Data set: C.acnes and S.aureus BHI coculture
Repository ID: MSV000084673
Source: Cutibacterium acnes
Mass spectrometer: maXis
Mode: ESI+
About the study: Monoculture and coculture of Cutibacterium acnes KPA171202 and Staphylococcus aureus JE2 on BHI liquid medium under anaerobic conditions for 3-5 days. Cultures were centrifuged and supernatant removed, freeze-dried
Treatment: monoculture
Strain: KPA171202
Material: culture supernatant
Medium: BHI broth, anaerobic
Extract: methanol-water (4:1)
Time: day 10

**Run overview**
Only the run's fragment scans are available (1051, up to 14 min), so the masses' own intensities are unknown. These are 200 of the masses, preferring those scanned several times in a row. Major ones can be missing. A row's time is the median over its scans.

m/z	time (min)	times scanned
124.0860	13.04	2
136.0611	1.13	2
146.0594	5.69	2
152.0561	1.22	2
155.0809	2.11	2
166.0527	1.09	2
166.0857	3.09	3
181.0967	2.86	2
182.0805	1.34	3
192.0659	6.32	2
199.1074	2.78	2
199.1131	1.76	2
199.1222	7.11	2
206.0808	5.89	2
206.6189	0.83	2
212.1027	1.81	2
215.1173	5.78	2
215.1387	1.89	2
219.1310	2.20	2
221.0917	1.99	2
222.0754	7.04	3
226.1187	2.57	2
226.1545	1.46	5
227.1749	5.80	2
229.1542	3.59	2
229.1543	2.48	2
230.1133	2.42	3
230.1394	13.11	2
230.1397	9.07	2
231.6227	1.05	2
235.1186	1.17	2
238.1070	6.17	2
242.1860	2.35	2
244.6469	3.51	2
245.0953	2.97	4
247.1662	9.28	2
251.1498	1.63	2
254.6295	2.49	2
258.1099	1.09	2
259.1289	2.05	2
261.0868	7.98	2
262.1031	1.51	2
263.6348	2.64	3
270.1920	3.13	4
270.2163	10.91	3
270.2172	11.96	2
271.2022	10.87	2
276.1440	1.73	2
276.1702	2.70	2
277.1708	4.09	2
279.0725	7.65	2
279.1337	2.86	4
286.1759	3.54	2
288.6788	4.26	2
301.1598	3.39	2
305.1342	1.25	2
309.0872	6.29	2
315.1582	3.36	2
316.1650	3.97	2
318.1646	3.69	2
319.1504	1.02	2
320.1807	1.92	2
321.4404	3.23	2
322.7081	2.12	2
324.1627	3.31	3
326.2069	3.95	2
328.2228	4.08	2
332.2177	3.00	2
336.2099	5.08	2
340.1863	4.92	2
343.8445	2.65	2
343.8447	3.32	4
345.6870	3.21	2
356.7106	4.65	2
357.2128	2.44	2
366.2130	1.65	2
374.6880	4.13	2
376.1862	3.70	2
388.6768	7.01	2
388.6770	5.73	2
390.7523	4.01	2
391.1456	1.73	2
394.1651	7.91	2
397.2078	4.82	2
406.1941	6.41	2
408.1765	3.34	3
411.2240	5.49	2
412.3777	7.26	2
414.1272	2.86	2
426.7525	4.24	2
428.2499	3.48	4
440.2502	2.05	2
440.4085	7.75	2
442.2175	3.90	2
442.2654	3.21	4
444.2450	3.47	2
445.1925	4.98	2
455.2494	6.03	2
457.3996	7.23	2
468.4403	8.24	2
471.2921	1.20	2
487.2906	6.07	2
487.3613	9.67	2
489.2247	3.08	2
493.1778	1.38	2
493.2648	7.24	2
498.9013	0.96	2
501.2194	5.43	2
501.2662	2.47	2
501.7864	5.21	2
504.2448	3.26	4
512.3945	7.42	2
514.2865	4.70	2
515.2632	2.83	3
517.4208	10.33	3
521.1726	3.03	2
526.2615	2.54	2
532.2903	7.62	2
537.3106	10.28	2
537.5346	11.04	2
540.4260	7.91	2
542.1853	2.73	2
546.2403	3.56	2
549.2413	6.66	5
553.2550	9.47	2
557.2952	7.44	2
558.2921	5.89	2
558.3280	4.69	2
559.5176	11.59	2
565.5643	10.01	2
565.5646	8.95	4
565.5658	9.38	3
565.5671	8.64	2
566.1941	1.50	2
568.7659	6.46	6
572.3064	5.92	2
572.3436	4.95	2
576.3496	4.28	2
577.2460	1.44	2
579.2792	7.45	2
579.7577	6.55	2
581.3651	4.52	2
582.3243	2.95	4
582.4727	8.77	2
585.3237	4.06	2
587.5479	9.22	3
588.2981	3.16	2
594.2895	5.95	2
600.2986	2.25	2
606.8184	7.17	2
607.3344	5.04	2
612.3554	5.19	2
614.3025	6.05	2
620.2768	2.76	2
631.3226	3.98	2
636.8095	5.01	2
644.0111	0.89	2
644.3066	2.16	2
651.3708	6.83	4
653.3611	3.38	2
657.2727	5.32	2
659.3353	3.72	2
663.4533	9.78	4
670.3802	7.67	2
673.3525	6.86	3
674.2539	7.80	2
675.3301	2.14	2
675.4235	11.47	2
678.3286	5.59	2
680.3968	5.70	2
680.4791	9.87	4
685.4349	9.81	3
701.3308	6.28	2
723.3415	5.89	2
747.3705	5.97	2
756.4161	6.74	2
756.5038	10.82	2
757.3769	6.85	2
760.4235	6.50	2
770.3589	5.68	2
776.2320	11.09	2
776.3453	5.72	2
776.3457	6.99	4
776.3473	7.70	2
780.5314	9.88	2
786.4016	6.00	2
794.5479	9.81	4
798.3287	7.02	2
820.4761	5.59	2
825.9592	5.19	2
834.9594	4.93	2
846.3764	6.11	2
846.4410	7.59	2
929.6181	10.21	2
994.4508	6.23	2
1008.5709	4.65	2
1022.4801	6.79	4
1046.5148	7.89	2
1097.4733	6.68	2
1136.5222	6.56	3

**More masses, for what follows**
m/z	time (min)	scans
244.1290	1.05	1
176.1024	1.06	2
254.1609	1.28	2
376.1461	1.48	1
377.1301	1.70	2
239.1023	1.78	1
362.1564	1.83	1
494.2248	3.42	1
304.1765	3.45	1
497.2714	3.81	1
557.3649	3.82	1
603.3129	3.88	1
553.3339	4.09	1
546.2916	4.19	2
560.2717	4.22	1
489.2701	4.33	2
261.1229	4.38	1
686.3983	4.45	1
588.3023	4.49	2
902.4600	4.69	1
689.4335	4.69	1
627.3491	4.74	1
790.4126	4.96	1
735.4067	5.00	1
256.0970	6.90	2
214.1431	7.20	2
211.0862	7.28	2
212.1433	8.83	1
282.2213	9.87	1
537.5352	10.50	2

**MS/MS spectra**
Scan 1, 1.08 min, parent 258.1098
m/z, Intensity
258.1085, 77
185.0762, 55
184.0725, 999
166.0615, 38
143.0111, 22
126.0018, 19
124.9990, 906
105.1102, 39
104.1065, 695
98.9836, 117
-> Level 2: Glycero-3-phosphocholine | C8H20NO6P | [M+H]+ | C[N+](C)(C)CCOP(=O)([O-])OCC(O)CO. Class: Glycerophospholipids.
Peak assignments:
98.9836 H4O4P+
104.1065 C5H14NO+ choline
124.9990 C2H6O4P+
166.0615 C5H13NO3P+ (piece *P(=O)([O-])OCC[N+](C)(C)C)
184.0725 C5H15NO4P+ phosphocholine head group
258.1085 precursor

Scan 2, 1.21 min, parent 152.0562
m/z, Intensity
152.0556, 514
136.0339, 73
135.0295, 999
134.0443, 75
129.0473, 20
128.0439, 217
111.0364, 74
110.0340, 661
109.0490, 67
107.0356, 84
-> Neutral formula C5H5N5O ([M+H]+); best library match guanine, SMILES [nH]1cnc2[nH]c(N)nc(=O)c12. No standard was run, so an isomer is possible. Class: Organoheterocyclic compounds / Imidazopyrimidines.
Peak assignments:
110.0340 C4H4N3O+ (CH2N2 lost)
135.0295 C5H3N4O+ (NH3 lost)
152.0556 precursor

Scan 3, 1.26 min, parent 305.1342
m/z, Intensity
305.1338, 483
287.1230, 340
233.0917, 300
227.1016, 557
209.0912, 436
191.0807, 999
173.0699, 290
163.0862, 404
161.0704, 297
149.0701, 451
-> Formula C12H20N2O7, ion [M+H]+. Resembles Deoxyfructosazine (OCC(O)C(O)Cc1cnc(C(O)C(O)C(O)CO)cn1) but not peak for peak; possibly an isomer. Belongs to Diazines.
Peak assignments:
149.0701 C8H9N2O+
161.0704 C9H9N2O+
163.0862 C9H11N2O+
173.0699 C10H9N2O+
191.0807 C10H11N2O2+
209.0912 C10H13N2O3+
227.1016 C10H15N2O4+ (C2H6O3 lost)
233.0917 C12H13N2O3+
287.1230 C12H19N2O6+ (H2O lost)
305.1338 precursor

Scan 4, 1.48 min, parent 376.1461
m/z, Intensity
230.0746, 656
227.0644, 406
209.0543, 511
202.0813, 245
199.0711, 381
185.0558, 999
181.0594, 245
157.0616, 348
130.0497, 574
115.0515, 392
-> [M+H]+ of C13H21N5O8; a weak lead is Asp-Asn-Gln, NC(=O)CCC(NC(=O)C(CC(N)=O)NC(=O)C(N)CC(=O)O)C(=O)O or something close to it. (p = 0.51).
Peak assignments:
130.0497 C5H8NO3+
181.0594 C8H9N2O3+
185.0558 C7H9N2O4+
199.0711 C8H11N2O4+
202.0813 C7H12N3O4+
209.0543 C9H9N2O4+
227.0644 C9H11N2O5+
Structure candidates for C13H21N5O8 [M+H]+, most likely first:
Asp-Asn-Gln, NC(=O)CCC(NC(=O)C(CC(N)=O)NC(=O)C(N)CC(=O)O)C(=O)O: 0.13
Asn-Asp-Gln, NC(=O)CCC(NC(=O)C(CC(=O)O)NC(=O)C(N)CC(N)=O)C(=O)O: 0.04
other: 0.83

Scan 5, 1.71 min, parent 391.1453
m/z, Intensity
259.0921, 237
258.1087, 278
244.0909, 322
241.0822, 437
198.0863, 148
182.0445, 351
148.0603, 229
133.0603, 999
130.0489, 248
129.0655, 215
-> [M+H]+ of C14H22N4O9; a weak lead is Glu-Glu-Asn, NC(=O)CC(NC(=O)C(CCC(=O)O)NC(=O)C(N)CCC(=O)O)C(=O)O or something close to it. (p = 0.51).
Peak assignments:
129.0655 C5H9N2O2+
130.0489 C5H8NO3+
133.0603 C4H9N2O3+
148.0603 C5H10NO4+
182.0445 C8H8NO4+
198.0863 C8H12N3O3+
244.0909 C9H14N3O5+
258.1087 C12H18O6+•
259.0921 C10H15N2O6+

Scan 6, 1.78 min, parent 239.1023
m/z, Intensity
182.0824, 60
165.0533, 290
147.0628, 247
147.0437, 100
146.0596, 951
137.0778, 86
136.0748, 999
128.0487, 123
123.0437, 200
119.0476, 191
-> Gly-Tyr, NCC(=O)NC(Cc1ccc(O)cc1)C(=O)O or a close isomer (C11H14N2O4, [M+H]+). (p = 0.91). Class: Carboxylic acids and derivatives.
Peak assignments:
123.0437 C7H7O2+
128.0487 C9H6N+
136.0748 C8H10NO+
146.0596 C9H8NO+ (C2H7NO3 lost)
147.0437 C9H7O2+ (C2H8N2O2 lost)
165.0533 C9H9O3+ (C2H6N2O lost)

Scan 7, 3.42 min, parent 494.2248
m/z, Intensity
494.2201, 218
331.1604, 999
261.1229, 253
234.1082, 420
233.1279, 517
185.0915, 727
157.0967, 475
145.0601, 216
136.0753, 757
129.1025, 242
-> [M+H]+ of C22H31N5O8; a weak lead is CC(NC(=O)CNC(=O)C(CO)NC(=O)C1CCCN1C(=O)C(N)Cc1ccc(O)cc1)C(=O)O or something close to it. (p = 0.68).
Peak assignments:
129.1025 C6H13N2O+
136.0753 C8H10NO+
145.0601 C5H9N2O3+
157.0967 C7H13N2O2+
185.0915 C8H13N2O3+
233.1279 C13H17N2O2+
234.1082 C8H16N3O5+
261.1229 C14H17N2O3+
331.1604 C13H23N4O6+
494.2201 precursor

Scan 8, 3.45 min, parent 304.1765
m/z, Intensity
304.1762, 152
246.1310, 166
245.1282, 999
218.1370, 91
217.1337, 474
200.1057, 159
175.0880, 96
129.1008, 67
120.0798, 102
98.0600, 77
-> Likely N=C(N)NCCCC1NC(=O)C(Cc2ccccc2)NC1=O or a close isomer (C15H21N5O2, [M+H]+). (p = 0.78). Class: Carboxylic acids and derivatives.
Peak assignments:
98.0600 C5H8NO+
120.0798 C8H10N+
129.1008 C6H13N2O+
200.1057 C13H14NO+
245.1282 C14H17N2O2+ (CH5N3 lost)
304.1762 precursor

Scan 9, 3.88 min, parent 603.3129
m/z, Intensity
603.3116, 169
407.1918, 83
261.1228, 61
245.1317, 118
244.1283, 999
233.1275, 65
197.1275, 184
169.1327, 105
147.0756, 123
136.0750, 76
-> Likely CC(C)C(N)C(=O)N1CCCC1C(=O)NC(Cc1ccc(O)cc1)C(=O)N1CCCC1C(=O)NC(CCC(N)=O)C(=O)O or a close isomer (C29H42N6O8, [M+H]+). (p = 0.78). Class: Polypeptides.
Peak assignments:
136.0750 C8H10NO+
147.0756 C5H11N2O3+
169.1327 C9H17N2O+
197.1275 C10H17N2O2+
233.1275 C13H17N2O2+
244.1283 C10H18N3O4+
261.1228 C14H17N2O3+
407.1918 C19H27N4O6+
603.3116 precursor

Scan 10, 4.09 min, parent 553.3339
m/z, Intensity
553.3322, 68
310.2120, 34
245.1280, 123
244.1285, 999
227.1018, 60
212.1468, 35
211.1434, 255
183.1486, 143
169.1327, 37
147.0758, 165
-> [M+H]+ of C26H44N6O7; a weak lead is CC(C)CC(N)C(=O)N1CCCC1C(=O)NC(C(=O)N1CCCC1C(=O)NC(CCC(N)=O)C(=O)O)C(C)C or something close to it. (p = 0.54).
Peak assignments:
147.0758 C5H11N2O3+
183.1486 C10H19N2O+
211.1434 C11H19N2O2+
227.1018 C10H15N2O4+
244.1285 C10H18N3O4+
245.1280 C14H17N2O2+
553.3322 precursor

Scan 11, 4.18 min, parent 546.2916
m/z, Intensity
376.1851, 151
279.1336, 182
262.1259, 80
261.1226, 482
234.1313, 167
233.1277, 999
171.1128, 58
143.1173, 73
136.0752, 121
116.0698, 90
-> [M+H]+ of C27H39N5O7; a weak lead is CC(N)C(=O)NC(C(=O)N1CCCC1C(=O)NC(Cc1ccc(O)cc1)C(=O)N1CCCC1C(=O)O)C(C)C or something close to it. (p = 0.64). Class: Polypeptides.
Peak assignments:
116.0698 C5H10NO2+
136.0752 C8H10NO+
143.1173 C7H15N2O+
171.1128 C8H15N2O2+
233.1277 C13H17N2O2+
261.1226 C14H17N2O3+
279.1336 C14H19N2O4+
376.1851 C19H26N3O5+

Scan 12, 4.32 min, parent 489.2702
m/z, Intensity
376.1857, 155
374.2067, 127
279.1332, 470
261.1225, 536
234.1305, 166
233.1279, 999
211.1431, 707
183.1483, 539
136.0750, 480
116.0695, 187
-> [M+H]+ of C25H36N4O6; a weak lead is CC(C)CC(N)C(=O)N1CCCC1C(=O)NC(Cc1ccc(O)cc1)C(=O)N1CCCC1C(=O)O or something close to it. (p = 0.53). Class: Polypeptides.
Peak assignments:
116.0695 C5H10NO2+
136.0750 C8H10NO+
183.1483 C10H19N2O+
211.1431 C11H19N2O2+
233.1279 C13H17N2O2+
261.1225 C14H17N2O3+
279.1332 C14H19N2O4+
374.2067 C20H28N3O4+
376.1857 C19H26N3O5+
Structure candidates for C25H36N4O6 [M+H]+, most likely first:
CC(C)CC(N)C(=O)N1CCCC1C(=O)NC(Cc1ccc(O)cc1)C(=O)N1CCCC1C(=O)O: 0.34
CCC(C)C(N)C(=O)N1CCCC1C(=O)NC(Cc1ccc(O)cc1)C(=O)N1CCCC1C(=O)O (in silico): 0.06
other: 0.60

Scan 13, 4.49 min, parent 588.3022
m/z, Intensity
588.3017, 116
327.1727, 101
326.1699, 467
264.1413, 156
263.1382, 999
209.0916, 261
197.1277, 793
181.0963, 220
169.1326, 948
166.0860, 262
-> Likely CC(C)C(NC(=O)C1CCCN1)C(=O)NC(CCC(=O)O)C(=O)N1CCCC1C(=O)NC(Cc1ccccc1)C(=O)O or a close isomer (C29H41N5O8, [M+H]+). (p = 0.80). Class: Polypeptides.
Peak assignments:
166.0860 C9H12NO2+
169.1326 C9H17N2O+
181.0963 C9H13N2O2+
197.1277 C10H17N2O2+
209.0916 C10H13N2O3+
263.1382 C14H19N2O3+
326.1699 C15H24N3O5+
588.3017 precursor

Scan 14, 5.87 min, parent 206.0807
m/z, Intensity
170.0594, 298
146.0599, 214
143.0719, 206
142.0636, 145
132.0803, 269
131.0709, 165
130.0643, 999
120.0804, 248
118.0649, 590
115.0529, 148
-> C11H11NO3, seen as [M+H]+. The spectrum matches Indolelactic acid, O=C(O)C(O)Cc1c[nH]c2ccccc12 (MSI level 2). A positional isomer or stereoisomer could give the same spectrum. (Organoheterocyclic compounds > Indoles and derivatives).
Peak assignments:
115.0529 C9H7+ (C2H5NO3 lost)
118.0649 C8H8N+ (piece *c1c[nH]c2ccccc12)
130.0643 C9H8N+ indolylmethyl (quinolinium)
132.0803 C9H10N+ (piece *Cc1c[nH]c2ccccc12)
142.0636 C10H8N+ (CH2O2 + H2O lost)
143.0719 C10H9N+•
146.0599 C9H8NO+ (C2H4O2 lost)
170.0594 C11H8NO+ (2 H2O lost)

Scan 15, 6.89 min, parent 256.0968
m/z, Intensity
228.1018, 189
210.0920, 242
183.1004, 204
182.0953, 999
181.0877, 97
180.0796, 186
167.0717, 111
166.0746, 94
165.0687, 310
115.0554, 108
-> [M+H]+ of C15H13NO3; best candidate, uncertain: O=Cc1ccc2n1C(Cc1ccccc1)C(=O)OC2. (p = 0.62).
Peak assignments:
165.0687 C13H9+ (C2H5NO3 lost)
167.0717 C12H9N+•
180.0796 C13H10N+ (C2H4O3 lost)
182.0953 C13H12N+ (C2H2O3 lost)
228.1018 C14H14NO2+ (CO lost)
Structure candidates for C15H13NO3 [M+H]+, most likely first:
O=Cc1ccc2n1C(Cc1ccccc1)C(=O)OC2: 0.62
O=C(O)Cc1cc2c([nH]1)C(=O)c1ccccc1CC2: 0.04
other: 0.34

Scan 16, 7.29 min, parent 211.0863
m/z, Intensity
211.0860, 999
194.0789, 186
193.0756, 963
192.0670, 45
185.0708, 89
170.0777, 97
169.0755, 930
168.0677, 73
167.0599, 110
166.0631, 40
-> C13H10N2O, seen as [M+H]+. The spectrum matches 1-acetyl beta carboline, c1ccc2c(c1)[nH]c1c(C(C)=O)nccc12 (MSI level 2). Belongs to Harmala alkaloids.
Peak assignments:
167.0599 C11H7N2+ (C2H4O lost)
169.0755 C11H9N2+ (C2H2O lost)
185.0708 C11H9N2O+ (C2H2 lost)
193.0756 C13H9N2+ (H2O lost)
211.0860 precursor

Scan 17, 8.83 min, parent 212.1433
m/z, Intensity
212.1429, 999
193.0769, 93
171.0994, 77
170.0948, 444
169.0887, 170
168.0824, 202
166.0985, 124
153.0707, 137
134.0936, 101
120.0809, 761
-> [M+H]+ of C15H17N; best candidate, uncertain: N-phenyl-4-propan-2-ylaniline, CC(C)c1ccc(Nc2ccccc2)cc1. (p = 0.63). Class: Benzene and substituted derivatives. This scan alone may not settle the call.
Peak assignments:
120.0809 C8H10N+ (C7H8 lost)
169.0887 C12H11N+•
170.0948 C12H12N+ (C3H6 lost)
212.1429 precursor
Structure candidates for C15H17N [M+H]+, most likely first:
N-phenyl-4-propan-2-ylaniline, CC(C)c1ccc(Nc2ccccc2)cc1: 0.63
other: 0.37

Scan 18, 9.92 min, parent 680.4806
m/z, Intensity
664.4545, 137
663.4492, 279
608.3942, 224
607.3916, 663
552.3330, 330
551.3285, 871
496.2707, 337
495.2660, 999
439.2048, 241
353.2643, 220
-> Likely Tris(2,4-di-tert-butylphenyl)phosphate, CC(C)(C)c1ccc(OP(=O)(Oc2ccc(C(C)(C)C)cc2C(C)(C)C)Oc2ccc(C(C)(C)C)cc2C(C)(C)C)c(C(C)(C)C)c1 (C42H63O4P, [M+NH4]+). (p = 0.80). Class: Organic phosphoric acids and derivatives.
Peak assignments:
495.2660 C30H40O4P+
551.3285 C34H48O4P+
663.4492 C42H64O4P+ (NH3 lost)
Structure candidates for C42H63O4P [M+NH4]+, most likely first:
Tris(2,4-di-tert-butylphenyl)phosphate, CC(C)(C)c1ccc(OP(=O)(Oc2ccc(C(C)(C)C)cc2C(C)(C)C)Oc2ccc(C(C)(C)C)cc2C(C)(C)C)c(C(C)(C)C)c1: 0.80
other: 0.20

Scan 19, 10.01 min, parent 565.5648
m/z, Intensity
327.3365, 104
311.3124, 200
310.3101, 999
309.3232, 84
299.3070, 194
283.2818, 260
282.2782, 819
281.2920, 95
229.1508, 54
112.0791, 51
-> Likely N-[2-(hexadecanoylamino)ethyl]octadecanamide, CCCCCCCCCCCCCCCCCC(=O)NCCNC(=O)CCCCCCCCCCCCCCC or a close isomer (C36H72N2O2, [M+H]+). (p = 0.74). Class: Fatty Acyls. This scan alone may not settle the call.
Peak assignments:
282.2782 C18H36NO+
310.3101 C20H40NO+
327.3365 C20H43N2O+

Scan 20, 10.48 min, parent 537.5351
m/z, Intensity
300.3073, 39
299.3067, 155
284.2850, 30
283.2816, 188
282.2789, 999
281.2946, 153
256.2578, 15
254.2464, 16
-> [M+H]+ of C34H68N2O2; a weak lead is N-[2-(hexadecanoylamino)ethyl]hexadecanamide, CCCCCCCCCCCCCCCC(=O)NCCNC(=O)CCCCCCCCCCCCCCC or something close to it. (p = 0.68). Class: Fatty Acyls.
Peak assignments:
281.2946 C18H37N2+
282.2789 C18H36NO+

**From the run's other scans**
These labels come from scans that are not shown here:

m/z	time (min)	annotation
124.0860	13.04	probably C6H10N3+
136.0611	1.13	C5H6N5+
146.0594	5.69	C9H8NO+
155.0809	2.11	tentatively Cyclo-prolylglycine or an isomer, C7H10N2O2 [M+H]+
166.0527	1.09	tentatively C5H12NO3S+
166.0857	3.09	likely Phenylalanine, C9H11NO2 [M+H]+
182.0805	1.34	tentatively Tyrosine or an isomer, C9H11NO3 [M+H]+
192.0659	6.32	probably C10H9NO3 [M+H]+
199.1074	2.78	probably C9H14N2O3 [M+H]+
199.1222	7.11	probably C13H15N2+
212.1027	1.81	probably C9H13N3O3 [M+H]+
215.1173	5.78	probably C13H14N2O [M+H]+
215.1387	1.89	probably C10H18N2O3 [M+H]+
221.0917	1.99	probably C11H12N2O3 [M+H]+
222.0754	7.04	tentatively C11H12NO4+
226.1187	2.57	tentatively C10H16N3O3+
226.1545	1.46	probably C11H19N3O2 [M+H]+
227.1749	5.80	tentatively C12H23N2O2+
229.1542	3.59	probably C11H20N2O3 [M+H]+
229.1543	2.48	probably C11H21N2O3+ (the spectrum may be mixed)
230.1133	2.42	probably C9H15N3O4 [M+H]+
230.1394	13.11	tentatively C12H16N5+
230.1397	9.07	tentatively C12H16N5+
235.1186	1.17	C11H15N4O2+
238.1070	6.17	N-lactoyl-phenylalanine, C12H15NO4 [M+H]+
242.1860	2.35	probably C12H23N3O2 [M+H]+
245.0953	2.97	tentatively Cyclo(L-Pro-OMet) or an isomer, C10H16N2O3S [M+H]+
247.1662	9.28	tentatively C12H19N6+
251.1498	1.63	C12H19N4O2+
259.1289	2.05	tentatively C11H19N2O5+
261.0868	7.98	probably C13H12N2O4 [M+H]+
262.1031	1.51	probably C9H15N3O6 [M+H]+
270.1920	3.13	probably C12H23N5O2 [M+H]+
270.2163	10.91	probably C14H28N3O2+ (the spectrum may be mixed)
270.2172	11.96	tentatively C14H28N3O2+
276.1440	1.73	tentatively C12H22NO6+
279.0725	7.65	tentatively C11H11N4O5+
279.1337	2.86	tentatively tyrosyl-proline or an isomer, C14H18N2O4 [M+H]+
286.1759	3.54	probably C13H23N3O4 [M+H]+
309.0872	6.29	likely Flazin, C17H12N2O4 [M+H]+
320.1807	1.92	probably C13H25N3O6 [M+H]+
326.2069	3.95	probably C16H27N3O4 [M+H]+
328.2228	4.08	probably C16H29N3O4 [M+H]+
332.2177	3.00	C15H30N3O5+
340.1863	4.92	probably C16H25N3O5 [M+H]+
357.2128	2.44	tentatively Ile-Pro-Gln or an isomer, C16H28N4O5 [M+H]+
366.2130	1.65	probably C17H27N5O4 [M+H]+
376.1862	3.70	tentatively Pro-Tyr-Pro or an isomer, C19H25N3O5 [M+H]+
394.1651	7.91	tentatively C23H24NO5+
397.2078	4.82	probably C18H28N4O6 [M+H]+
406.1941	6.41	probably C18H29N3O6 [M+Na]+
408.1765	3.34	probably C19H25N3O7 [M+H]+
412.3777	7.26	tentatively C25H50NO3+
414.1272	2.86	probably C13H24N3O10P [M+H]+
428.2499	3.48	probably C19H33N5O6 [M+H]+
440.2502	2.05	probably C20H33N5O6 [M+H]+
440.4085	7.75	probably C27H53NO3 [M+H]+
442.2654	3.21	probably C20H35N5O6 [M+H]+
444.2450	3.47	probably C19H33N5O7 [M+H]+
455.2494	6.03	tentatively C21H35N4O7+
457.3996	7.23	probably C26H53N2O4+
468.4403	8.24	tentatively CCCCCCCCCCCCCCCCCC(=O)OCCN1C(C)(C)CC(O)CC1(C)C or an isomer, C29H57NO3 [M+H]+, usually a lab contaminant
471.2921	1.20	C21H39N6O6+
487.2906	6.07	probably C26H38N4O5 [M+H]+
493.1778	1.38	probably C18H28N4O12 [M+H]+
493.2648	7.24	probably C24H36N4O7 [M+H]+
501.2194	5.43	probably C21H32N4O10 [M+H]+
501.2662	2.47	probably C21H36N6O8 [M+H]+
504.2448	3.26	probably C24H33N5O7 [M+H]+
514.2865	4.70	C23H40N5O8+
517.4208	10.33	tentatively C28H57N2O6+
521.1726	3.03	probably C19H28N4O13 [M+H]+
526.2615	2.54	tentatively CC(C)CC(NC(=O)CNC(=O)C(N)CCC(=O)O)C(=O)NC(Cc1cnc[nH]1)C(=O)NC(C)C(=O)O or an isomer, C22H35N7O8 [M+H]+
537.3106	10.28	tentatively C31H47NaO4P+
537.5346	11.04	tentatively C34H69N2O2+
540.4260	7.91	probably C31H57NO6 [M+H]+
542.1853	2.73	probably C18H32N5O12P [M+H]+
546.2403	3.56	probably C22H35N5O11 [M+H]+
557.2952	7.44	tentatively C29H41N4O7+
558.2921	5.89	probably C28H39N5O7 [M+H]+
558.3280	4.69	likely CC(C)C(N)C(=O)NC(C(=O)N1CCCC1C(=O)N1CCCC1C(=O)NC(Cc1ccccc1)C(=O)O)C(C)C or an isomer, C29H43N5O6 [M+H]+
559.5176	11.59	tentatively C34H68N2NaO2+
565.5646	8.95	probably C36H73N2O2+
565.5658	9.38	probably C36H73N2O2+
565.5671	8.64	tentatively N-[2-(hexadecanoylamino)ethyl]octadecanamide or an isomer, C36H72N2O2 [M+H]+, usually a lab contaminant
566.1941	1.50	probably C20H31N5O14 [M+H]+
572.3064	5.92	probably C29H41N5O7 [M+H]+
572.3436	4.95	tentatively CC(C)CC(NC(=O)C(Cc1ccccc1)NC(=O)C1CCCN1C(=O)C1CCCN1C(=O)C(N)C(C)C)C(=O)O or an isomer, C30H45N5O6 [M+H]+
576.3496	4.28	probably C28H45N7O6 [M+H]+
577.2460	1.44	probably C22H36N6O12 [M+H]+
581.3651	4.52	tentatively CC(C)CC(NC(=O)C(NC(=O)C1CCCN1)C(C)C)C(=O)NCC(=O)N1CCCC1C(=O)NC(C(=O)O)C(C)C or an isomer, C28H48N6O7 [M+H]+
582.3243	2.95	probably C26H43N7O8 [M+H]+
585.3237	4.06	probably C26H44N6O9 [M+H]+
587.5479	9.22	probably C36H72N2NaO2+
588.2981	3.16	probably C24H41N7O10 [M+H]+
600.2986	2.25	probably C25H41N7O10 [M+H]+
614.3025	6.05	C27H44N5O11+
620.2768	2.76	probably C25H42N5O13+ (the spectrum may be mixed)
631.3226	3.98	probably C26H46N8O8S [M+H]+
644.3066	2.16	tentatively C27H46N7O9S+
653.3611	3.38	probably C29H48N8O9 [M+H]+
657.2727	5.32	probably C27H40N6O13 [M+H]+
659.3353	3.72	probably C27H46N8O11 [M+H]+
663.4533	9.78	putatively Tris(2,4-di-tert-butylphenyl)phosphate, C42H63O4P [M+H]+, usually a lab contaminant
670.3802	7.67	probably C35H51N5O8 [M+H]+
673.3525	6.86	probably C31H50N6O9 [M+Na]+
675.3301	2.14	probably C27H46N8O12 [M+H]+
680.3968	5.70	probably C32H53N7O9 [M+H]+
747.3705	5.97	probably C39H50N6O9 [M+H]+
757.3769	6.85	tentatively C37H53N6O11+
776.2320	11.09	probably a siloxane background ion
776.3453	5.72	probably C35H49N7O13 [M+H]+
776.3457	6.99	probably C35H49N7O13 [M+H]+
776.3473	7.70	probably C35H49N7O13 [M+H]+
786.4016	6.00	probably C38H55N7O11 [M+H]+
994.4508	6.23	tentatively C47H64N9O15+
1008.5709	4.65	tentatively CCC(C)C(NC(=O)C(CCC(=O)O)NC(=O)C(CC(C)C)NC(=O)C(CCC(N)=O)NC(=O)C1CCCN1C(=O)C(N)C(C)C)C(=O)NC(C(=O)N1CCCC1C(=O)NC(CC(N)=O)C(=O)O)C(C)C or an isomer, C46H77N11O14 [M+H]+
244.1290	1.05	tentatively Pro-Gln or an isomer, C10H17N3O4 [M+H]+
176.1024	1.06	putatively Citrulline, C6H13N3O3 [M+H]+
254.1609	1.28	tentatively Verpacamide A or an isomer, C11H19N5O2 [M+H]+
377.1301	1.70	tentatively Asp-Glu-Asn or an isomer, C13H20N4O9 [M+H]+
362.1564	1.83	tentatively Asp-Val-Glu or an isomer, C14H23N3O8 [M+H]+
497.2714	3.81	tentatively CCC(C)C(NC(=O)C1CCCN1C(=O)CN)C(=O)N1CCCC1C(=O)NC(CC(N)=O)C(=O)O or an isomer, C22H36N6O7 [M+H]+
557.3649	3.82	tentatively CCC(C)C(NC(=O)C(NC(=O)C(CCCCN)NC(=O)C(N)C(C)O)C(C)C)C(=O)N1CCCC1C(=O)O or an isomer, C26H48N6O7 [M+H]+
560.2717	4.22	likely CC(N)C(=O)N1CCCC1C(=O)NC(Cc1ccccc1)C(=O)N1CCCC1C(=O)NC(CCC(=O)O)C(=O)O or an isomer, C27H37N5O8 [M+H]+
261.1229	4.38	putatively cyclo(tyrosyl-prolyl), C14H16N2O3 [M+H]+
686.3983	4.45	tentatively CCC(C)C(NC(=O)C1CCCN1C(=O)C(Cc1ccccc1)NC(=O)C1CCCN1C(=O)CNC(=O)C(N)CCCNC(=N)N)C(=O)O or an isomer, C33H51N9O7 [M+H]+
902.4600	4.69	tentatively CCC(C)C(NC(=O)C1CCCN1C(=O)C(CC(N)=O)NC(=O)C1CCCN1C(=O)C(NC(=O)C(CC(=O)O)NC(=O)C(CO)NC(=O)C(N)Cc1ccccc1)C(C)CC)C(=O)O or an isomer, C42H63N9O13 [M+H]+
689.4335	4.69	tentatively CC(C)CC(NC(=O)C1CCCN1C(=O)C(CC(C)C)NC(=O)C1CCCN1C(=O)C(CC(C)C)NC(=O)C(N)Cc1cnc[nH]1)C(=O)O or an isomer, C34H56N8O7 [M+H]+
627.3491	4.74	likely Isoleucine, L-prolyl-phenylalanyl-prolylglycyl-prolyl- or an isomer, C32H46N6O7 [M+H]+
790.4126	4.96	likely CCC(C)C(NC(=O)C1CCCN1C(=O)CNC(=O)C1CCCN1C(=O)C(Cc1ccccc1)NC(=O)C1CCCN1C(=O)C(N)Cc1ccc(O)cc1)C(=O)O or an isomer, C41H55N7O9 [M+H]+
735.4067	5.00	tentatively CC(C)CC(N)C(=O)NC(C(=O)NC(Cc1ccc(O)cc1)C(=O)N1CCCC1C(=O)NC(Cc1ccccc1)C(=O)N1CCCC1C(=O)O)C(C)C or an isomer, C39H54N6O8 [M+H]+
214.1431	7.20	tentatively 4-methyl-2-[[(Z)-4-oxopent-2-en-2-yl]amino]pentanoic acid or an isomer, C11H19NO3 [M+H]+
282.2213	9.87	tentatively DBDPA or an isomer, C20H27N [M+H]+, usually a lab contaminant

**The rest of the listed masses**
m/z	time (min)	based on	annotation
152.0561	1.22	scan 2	putatively guanine, C5H5N5O [M+H]+
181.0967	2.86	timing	probably [M+H-H2O]+ of the molecule that gives 199.1074 (C9H14N2O3)
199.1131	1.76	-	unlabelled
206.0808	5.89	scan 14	putatively Indolelactic acid, C11H11NO3 [M+H]+
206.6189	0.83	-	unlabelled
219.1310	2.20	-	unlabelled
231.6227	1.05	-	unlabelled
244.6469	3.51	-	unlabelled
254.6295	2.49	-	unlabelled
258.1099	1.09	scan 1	putatively Glycero-3-phosphocholine, C8H20NO6P [M+H]+
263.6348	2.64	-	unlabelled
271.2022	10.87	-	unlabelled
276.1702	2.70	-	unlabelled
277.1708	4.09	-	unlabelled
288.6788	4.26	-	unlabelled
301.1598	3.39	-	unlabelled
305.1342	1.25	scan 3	tentatively Deoxyfructosazine or an isomer, C12H20N2O7 [M+H]+
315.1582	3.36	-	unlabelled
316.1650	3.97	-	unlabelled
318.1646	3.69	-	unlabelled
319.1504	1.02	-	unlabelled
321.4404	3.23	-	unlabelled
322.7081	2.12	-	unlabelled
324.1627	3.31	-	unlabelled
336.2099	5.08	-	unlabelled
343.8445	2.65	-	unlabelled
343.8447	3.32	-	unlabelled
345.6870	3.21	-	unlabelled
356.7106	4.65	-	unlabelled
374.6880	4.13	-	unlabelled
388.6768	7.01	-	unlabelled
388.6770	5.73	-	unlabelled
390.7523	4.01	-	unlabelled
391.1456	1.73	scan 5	tentatively Glu-Glu-Asn or an isomer, C14H22N4O9 [M+H]+
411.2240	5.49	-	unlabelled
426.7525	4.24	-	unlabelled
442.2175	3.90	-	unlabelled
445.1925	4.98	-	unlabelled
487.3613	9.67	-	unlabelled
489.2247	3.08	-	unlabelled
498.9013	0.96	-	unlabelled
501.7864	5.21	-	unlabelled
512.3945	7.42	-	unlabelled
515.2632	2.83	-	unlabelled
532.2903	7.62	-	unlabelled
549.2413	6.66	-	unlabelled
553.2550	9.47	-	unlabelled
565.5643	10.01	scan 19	likely N-[2-(hexadecanoylamino)ethyl]octadecanamide or an isomer, C36H72N2O2 [M+H]+, usually a lab contaminant
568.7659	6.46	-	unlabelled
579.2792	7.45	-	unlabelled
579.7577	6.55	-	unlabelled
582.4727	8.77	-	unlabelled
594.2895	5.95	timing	probably [M+Na]+ of the molecule that gives 572.3064 (C29H41N5O7)
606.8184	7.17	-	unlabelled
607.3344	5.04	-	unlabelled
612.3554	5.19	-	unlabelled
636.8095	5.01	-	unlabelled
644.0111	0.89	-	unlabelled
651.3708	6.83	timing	probably [M+H]+ of the molecule that gives 673.3525 (C31H50N6O9)
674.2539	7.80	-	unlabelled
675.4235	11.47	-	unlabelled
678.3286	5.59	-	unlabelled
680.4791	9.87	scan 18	likely Tris(2,4-di-tert-butylphenyl)phosphate, C42H63O4P [M+NH4]+, usually a lab contaminant
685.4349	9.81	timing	probably [M+Na]+ of the molecule that gives 680.4791 (likely Tris(2,4-di-tert-butylphenyl)phosphate), usually a lab contaminant
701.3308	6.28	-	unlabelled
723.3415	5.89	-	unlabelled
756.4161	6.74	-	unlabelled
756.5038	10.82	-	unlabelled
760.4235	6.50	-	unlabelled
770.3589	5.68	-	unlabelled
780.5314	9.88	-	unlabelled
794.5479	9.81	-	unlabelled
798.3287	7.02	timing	probably [M+Na]+ of the molecule that gives 776.3457 (C35H49N7O13)
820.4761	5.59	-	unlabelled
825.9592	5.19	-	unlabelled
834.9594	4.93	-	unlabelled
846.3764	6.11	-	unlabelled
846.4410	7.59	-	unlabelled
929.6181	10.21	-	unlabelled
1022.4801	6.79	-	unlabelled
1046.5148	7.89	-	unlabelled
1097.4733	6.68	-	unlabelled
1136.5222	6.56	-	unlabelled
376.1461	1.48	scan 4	tentatively Asp-Asn-Gln or an isomer, C13H21N5O8 [M+H]+
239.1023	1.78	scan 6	Gly-Tyr or an isomer, C11H14N2O4 [M+H]+
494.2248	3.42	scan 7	tentatively CC(NC(=O)CNC(=O)C(CO)NC(=O)C1CCCN1C(=O)C(N)Cc1ccc(O)cc1)C(=O)O or an isomer, C22H31N5O8 [M+H]+
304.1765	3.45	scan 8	likely N=C(N)NCCCC1NC(=O)C(Cc2ccccc2)NC1=O or an isomer, C15H21N5O2 [M+H]+
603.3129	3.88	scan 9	likely CC(C)C(N)C(=O)N1CCCC1C(=O)NC(Cc1ccc(O)cc1)C(=O)N1CCCC1C(=O)NC(CCC(N)=O)C(=O)O or an isomer, C29H42N6O8 [M+H]+
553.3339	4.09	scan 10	tentatively CC(C)CC(N)C(=O)N1CCCC1C(=O)NC(C(=O)N1CCCC1C(=O)NC(CCC(N)=O)C(=O)O)C(C)C or an isomer, C26H44N6O7 [M+H]+
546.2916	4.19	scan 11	tentatively CC(N)C(=O)NC(C(=O)N1CCCC1C(=O)NC(Cc1ccc(O)cc1)C(=O)N1CCCC1C(=O)O)C(C)C or an isomer, C27H39N5O7 [M+H]+
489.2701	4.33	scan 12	tentatively CC(C)CC(N)C(=O)N1CCCC1C(=O)NC(Cc1ccc(O)cc1)C(=O)N1CCCC1C(=O)O or an isomer, C25H36N4O6 [M+H]+
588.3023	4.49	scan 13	likely CC(C)C(NC(=O)C1CCCN1)C(=O)NC(CCC(=O)O)C(=O)N1CCCC1C(=O)NC(Cc1ccccc1)C(=O)O or an isomer, C29H41N5O8 [M+H]+
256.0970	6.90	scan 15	tentatively O=Cc1ccc2n1C(Cc1ccccc1)C(=O)OC2, C15H13NO3 [M+H]+
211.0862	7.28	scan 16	putatively 1-acetyl beta carboline, C13H10N2O [M+H]+
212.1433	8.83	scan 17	tentatively N-phenyl-4-propan-2-ylaniline, C15H17N [M+H]+, usually a lab contaminant
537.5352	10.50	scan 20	tentatively N-[2-(hexadecanoylamino)ethyl]hexadecanamide or an isomer, C34H68N2O2 [M+H]+, usually a lab contaminant

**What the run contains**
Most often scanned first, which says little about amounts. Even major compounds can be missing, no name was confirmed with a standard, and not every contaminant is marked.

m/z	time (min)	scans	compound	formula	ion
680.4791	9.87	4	likely Tris(2,4-di-tert-butylphenyl)phosphate, usually a lab contaminant	C42H63O4P	[M+NH4]+
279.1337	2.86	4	tentatively tyrosyl-proline or an isomer	C14H18N2O4	[M+H]+
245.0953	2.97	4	tentatively Cyclo(L-Pro-OMet) or an isomer	C10H16N2O3S	[M+H]+
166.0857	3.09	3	likely Phenylalanine	C9H11NO2	[M+H]+
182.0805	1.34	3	tentatively Tyrosine or an isomer	C9H11NO3	[M+H]+
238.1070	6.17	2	N-lactoyl-phenylalanine	C12H15NO4	[M+H]+
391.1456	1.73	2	tentatively Glu-Glu-Asn or an isomer	C14H22N4O9	[M+H]+
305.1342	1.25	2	tentatively Deoxyfructosazine or an isomer	C12H20N2O7	[M+H]+
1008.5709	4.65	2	tentatively CCC(C)C(NC(=O)C(CCC(=O)O)NC(=O)C(CC(C)C)NC(=O)C(CCC(N)=O)NC(=O)C1CCCN1C(=O)C(N)C(C)C)C(=O)NC(C(=O)N1CCCC1C(=O)NC(CC(N)=O)C(=O)O)C(C)C or an isomer	C46H77N11O14	[M+H]+
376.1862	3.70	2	tentatively Pro-Tyr-Pro or an isomer	C19H25N3O5	[M+H]+
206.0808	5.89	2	putatively Indolelactic acid	C11H11NO3	[M+H]+
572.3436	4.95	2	tentatively CC(C)CC(NC(=O)C(Cc1ccccc1)NC(=O)C1CCCN1C(=O)C1CCCN1C(=O)C(N)C(C)C)C(=O)O or an isomer	C30H45N5O6	[M+H]+
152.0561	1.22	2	putatively guanine	C5H5N5O	[M+H]+
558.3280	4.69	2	likely CC(C)C(N)C(=O)NC(C(=O)N1CCCC1C(=O)N1CCCC1C(=O)NC(Cc1ccccc1)C(=O)O)C(C)C or an isomer	C29H43N5O6	[M+H]+
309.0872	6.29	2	likely Flazin	C17H12N2O4	[M+H]+
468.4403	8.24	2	tentatively CCCCCCCCCCCCCCCCCC(=O)OCCN1C(C)(C)CC(O)CC1(C)C or an isomer, usually a lab contaminant	C29H57NO3	[M+H]+
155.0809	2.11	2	tentatively Cyclo-prolylglycine or an isomer	C7H10N2O2	[M+H]+
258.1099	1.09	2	putatively Glycero-3-phosphocholine	C8H20NO6P	[M+H]+
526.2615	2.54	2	tentatively CC(C)CC(NC(=O)CNC(=O)C(N)CCC(=O)O)C(=O)NC(Cc1cnc[nH]1)C(=O)NC(C)C(=O)O or an isomer	C22H35N7O8	[M+H]+
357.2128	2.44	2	tentatively Ile-Pro-Gln or an isomer	C16H28N4O5	[M+H]+
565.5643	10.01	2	likely N-[2-(hexadecanoylamino)ethyl]octadecanamide or an isomer, usually a lab contaminant	C36H72N2O2	[M+H]+
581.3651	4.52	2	tentatively CC(C)CC(NC(=O)C(NC(=O)C1CCCN1)C(C)C)C(=O)NCC(=O)N1CCCC1C(=O)NC(C(=O)O)C(C)C or an isomer	C28H48N6O7	[M+H]+
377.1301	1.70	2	tentatively Asp-Glu-Asn or an isomer	C13H20N4O9	[M+H]+
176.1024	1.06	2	putatively Citrulline	C6H13N3O3	[M+H]+
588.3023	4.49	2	likely CC(C)C(NC(=O)C1CCCN1)C(=O)NC(CCC(=O)O)C(=O)N1CCCC1C(=O)NC(Cc1ccccc1)C(=O)O or an isomer	C29H41N5O8	[M+H]+
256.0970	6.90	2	tentatively O=Cc1ccc2n1C(Cc1ccccc1)C(=O)OC2	C15H13NO3	[M+H]+
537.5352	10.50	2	tentatively N-[2-(hexadecanoylamino)ethyl]hexadecanamide or an isomer, usually a lab contaminant	C34H68N2O2	[M+H]+
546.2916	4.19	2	tentatively CC(N)C(=O)NC(C(=O)N1CCCC1C(=O)NC(Cc1ccc(O)cc1)C(=O)N1CCCC1C(=O)O)C(C)C or an isomer	C27H39N5O7	[M+H]+
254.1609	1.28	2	tentatively Verpacamide A or an isomer	C11H19N5O2	[M+H]+
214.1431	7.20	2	tentatively 4-methyl-2-[[(Z)-4-oxopent-2-en-2-yl]amino]pentanoic acid or an isomer	C11H19NO3	[M+H]+
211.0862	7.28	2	putatively 1-acetyl beta carboline	C13H10N2O	[M+H]+
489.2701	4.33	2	tentatively CC(C)CC(N)C(=O)N1CCCC1C(=O)NC(Cc1ccc(O)cc1)C(=O)N1CCCC1C(=O)O or an isomer	C25H36N4O6	[M+H]+
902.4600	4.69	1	tentatively CCC(C)C(NC(=O)C1CCCN1C(=O)C(CC(N)=O)NC(=O)C1CCCN1C(=O)C(NC(=O)C(CC(=O)O)NC(=O)C(CO)NC(=O)C(N)Cc1ccccc1)C(C)CC)C(=O)O or an isomer	C42H63N9O13	[M+H]+
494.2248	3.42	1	tentatively CC(NC(=O)CNC(=O)C(CO)NC(=O)C1CCCN1C(=O)C(N)Cc1ccc(O)cc1)C(=O)O or an isomer	C22H31N5O8	[M+H]+
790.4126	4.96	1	likely CCC(C)C(NC(=O)C1CCCN1C(=O)CNC(=O)C1CCCN1C(=O)C(Cc1ccccc1)NC(=O)C1CCCN1C(=O)C(N)Cc1ccc(O)cc1)C(=O)O or an isomer	C41H55N7O9	[M+H]+
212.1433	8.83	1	tentatively N-phenyl-4-propan-2-ylaniline, usually a lab contaminant	C15H17N	[M+H]+
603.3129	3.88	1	likely CC(C)C(N)C(=O)N1CCCC1C(=O)NC(Cc1ccc(O)cc1)C(=O)N1CCCC1C(=O)NC(CCC(N)=O)C(=O)O or an isomer	C29H42N6O8	[M+H]+
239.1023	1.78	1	Gly-Tyr or an isomer	C11H14N2O4	[M+H]+
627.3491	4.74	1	likely Isoleucine, L-prolyl-phenylalanyl-prolylglycyl-prolyl- or an isomer	C32H46N6O7	[M+H]+
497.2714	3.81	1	tentatively CCC(C)C(NC(=O)C1CCCN1C(=O)CN)C(=O)N1CCCC1C(=O)NC(CC(N)=O)C(=O)O or an isomer	C22H36N6O7	[M+H]+
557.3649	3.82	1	tentatively CCC(C)C(NC(=O)C(NC(=O)C(CCCCN)NC(=O)C(N)C(C)O)C(C)C)C(=O)N1CCCC1C(=O)O or an isomer	C26H48N6O7	[M+H]+
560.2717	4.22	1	likely CC(N)C(=O)N1CCCC1C(=O)NC(Cc1ccccc1)C(=O)N1CCCC1C(=O)NC(CCC(=O)O)C(=O)O or an isomer	C27H37N5O8	[M+H]+
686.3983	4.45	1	tentatively CCC(C)C(NC(=O)C1CCCN1C(=O)C(Cc1ccccc1)NC(=O)C1CCCN1C(=O)CNC(=O)C(N)CCCNC(=N)N)C(=O)O or an isomer	C33H51N9O7	[M+H]+
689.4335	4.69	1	tentatively CC(C)CC(NC(=O)C1CCCN1C(=O)C(CC(C)C)NC(=O)C1CCCN1C(=O)C(CC(C)C)NC(=O)C(N)Cc1cnc[nH]1)C(=O)O or an isomer	C34H56N8O7	[M+H]+
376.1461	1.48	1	tentatively Asp-Asn-Gln or an isomer	C13H21N5O8	[M+H]+
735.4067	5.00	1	tentatively CC(C)CC(N)C(=O)NC(C(=O)NC(Cc1ccc(O)cc1)C(=O)N1CCCC1C(=O)NC(Cc1ccccc1)C(=O)N1CCCC1C(=O)O)C(C)C or an isomer	C39H54N6O8	[M+H]+
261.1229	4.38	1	putatively cyclo(tyrosyl-prolyl)	C14H16N2O3	[M+H]+
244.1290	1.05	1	tentatively Pro-Gln or an isomer	C10H17N3O4	[M+H]+
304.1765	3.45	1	likely N=C(N)NCCCC1NC(=O)C(Cc2ccccc2)NC1=O or an isomer	C15H21N5O2	[M+H]+
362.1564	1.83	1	tentatively Asp-Val-Glu or an isomer	C14H23N3O8	[M+H]+
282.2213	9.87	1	tentatively DBDPA or an isomer, usually a lab contaminant	C20H27N	[M+H]+
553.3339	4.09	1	tentatively CC(C)CC(N)C(=O)N1CCCC1C(=O)NC(C(=O)N1CCCC1C(=O)NC(CCC(N)=O)C(=O)O)C(C)C or an isomer	C26H44N6O7	[M+H]+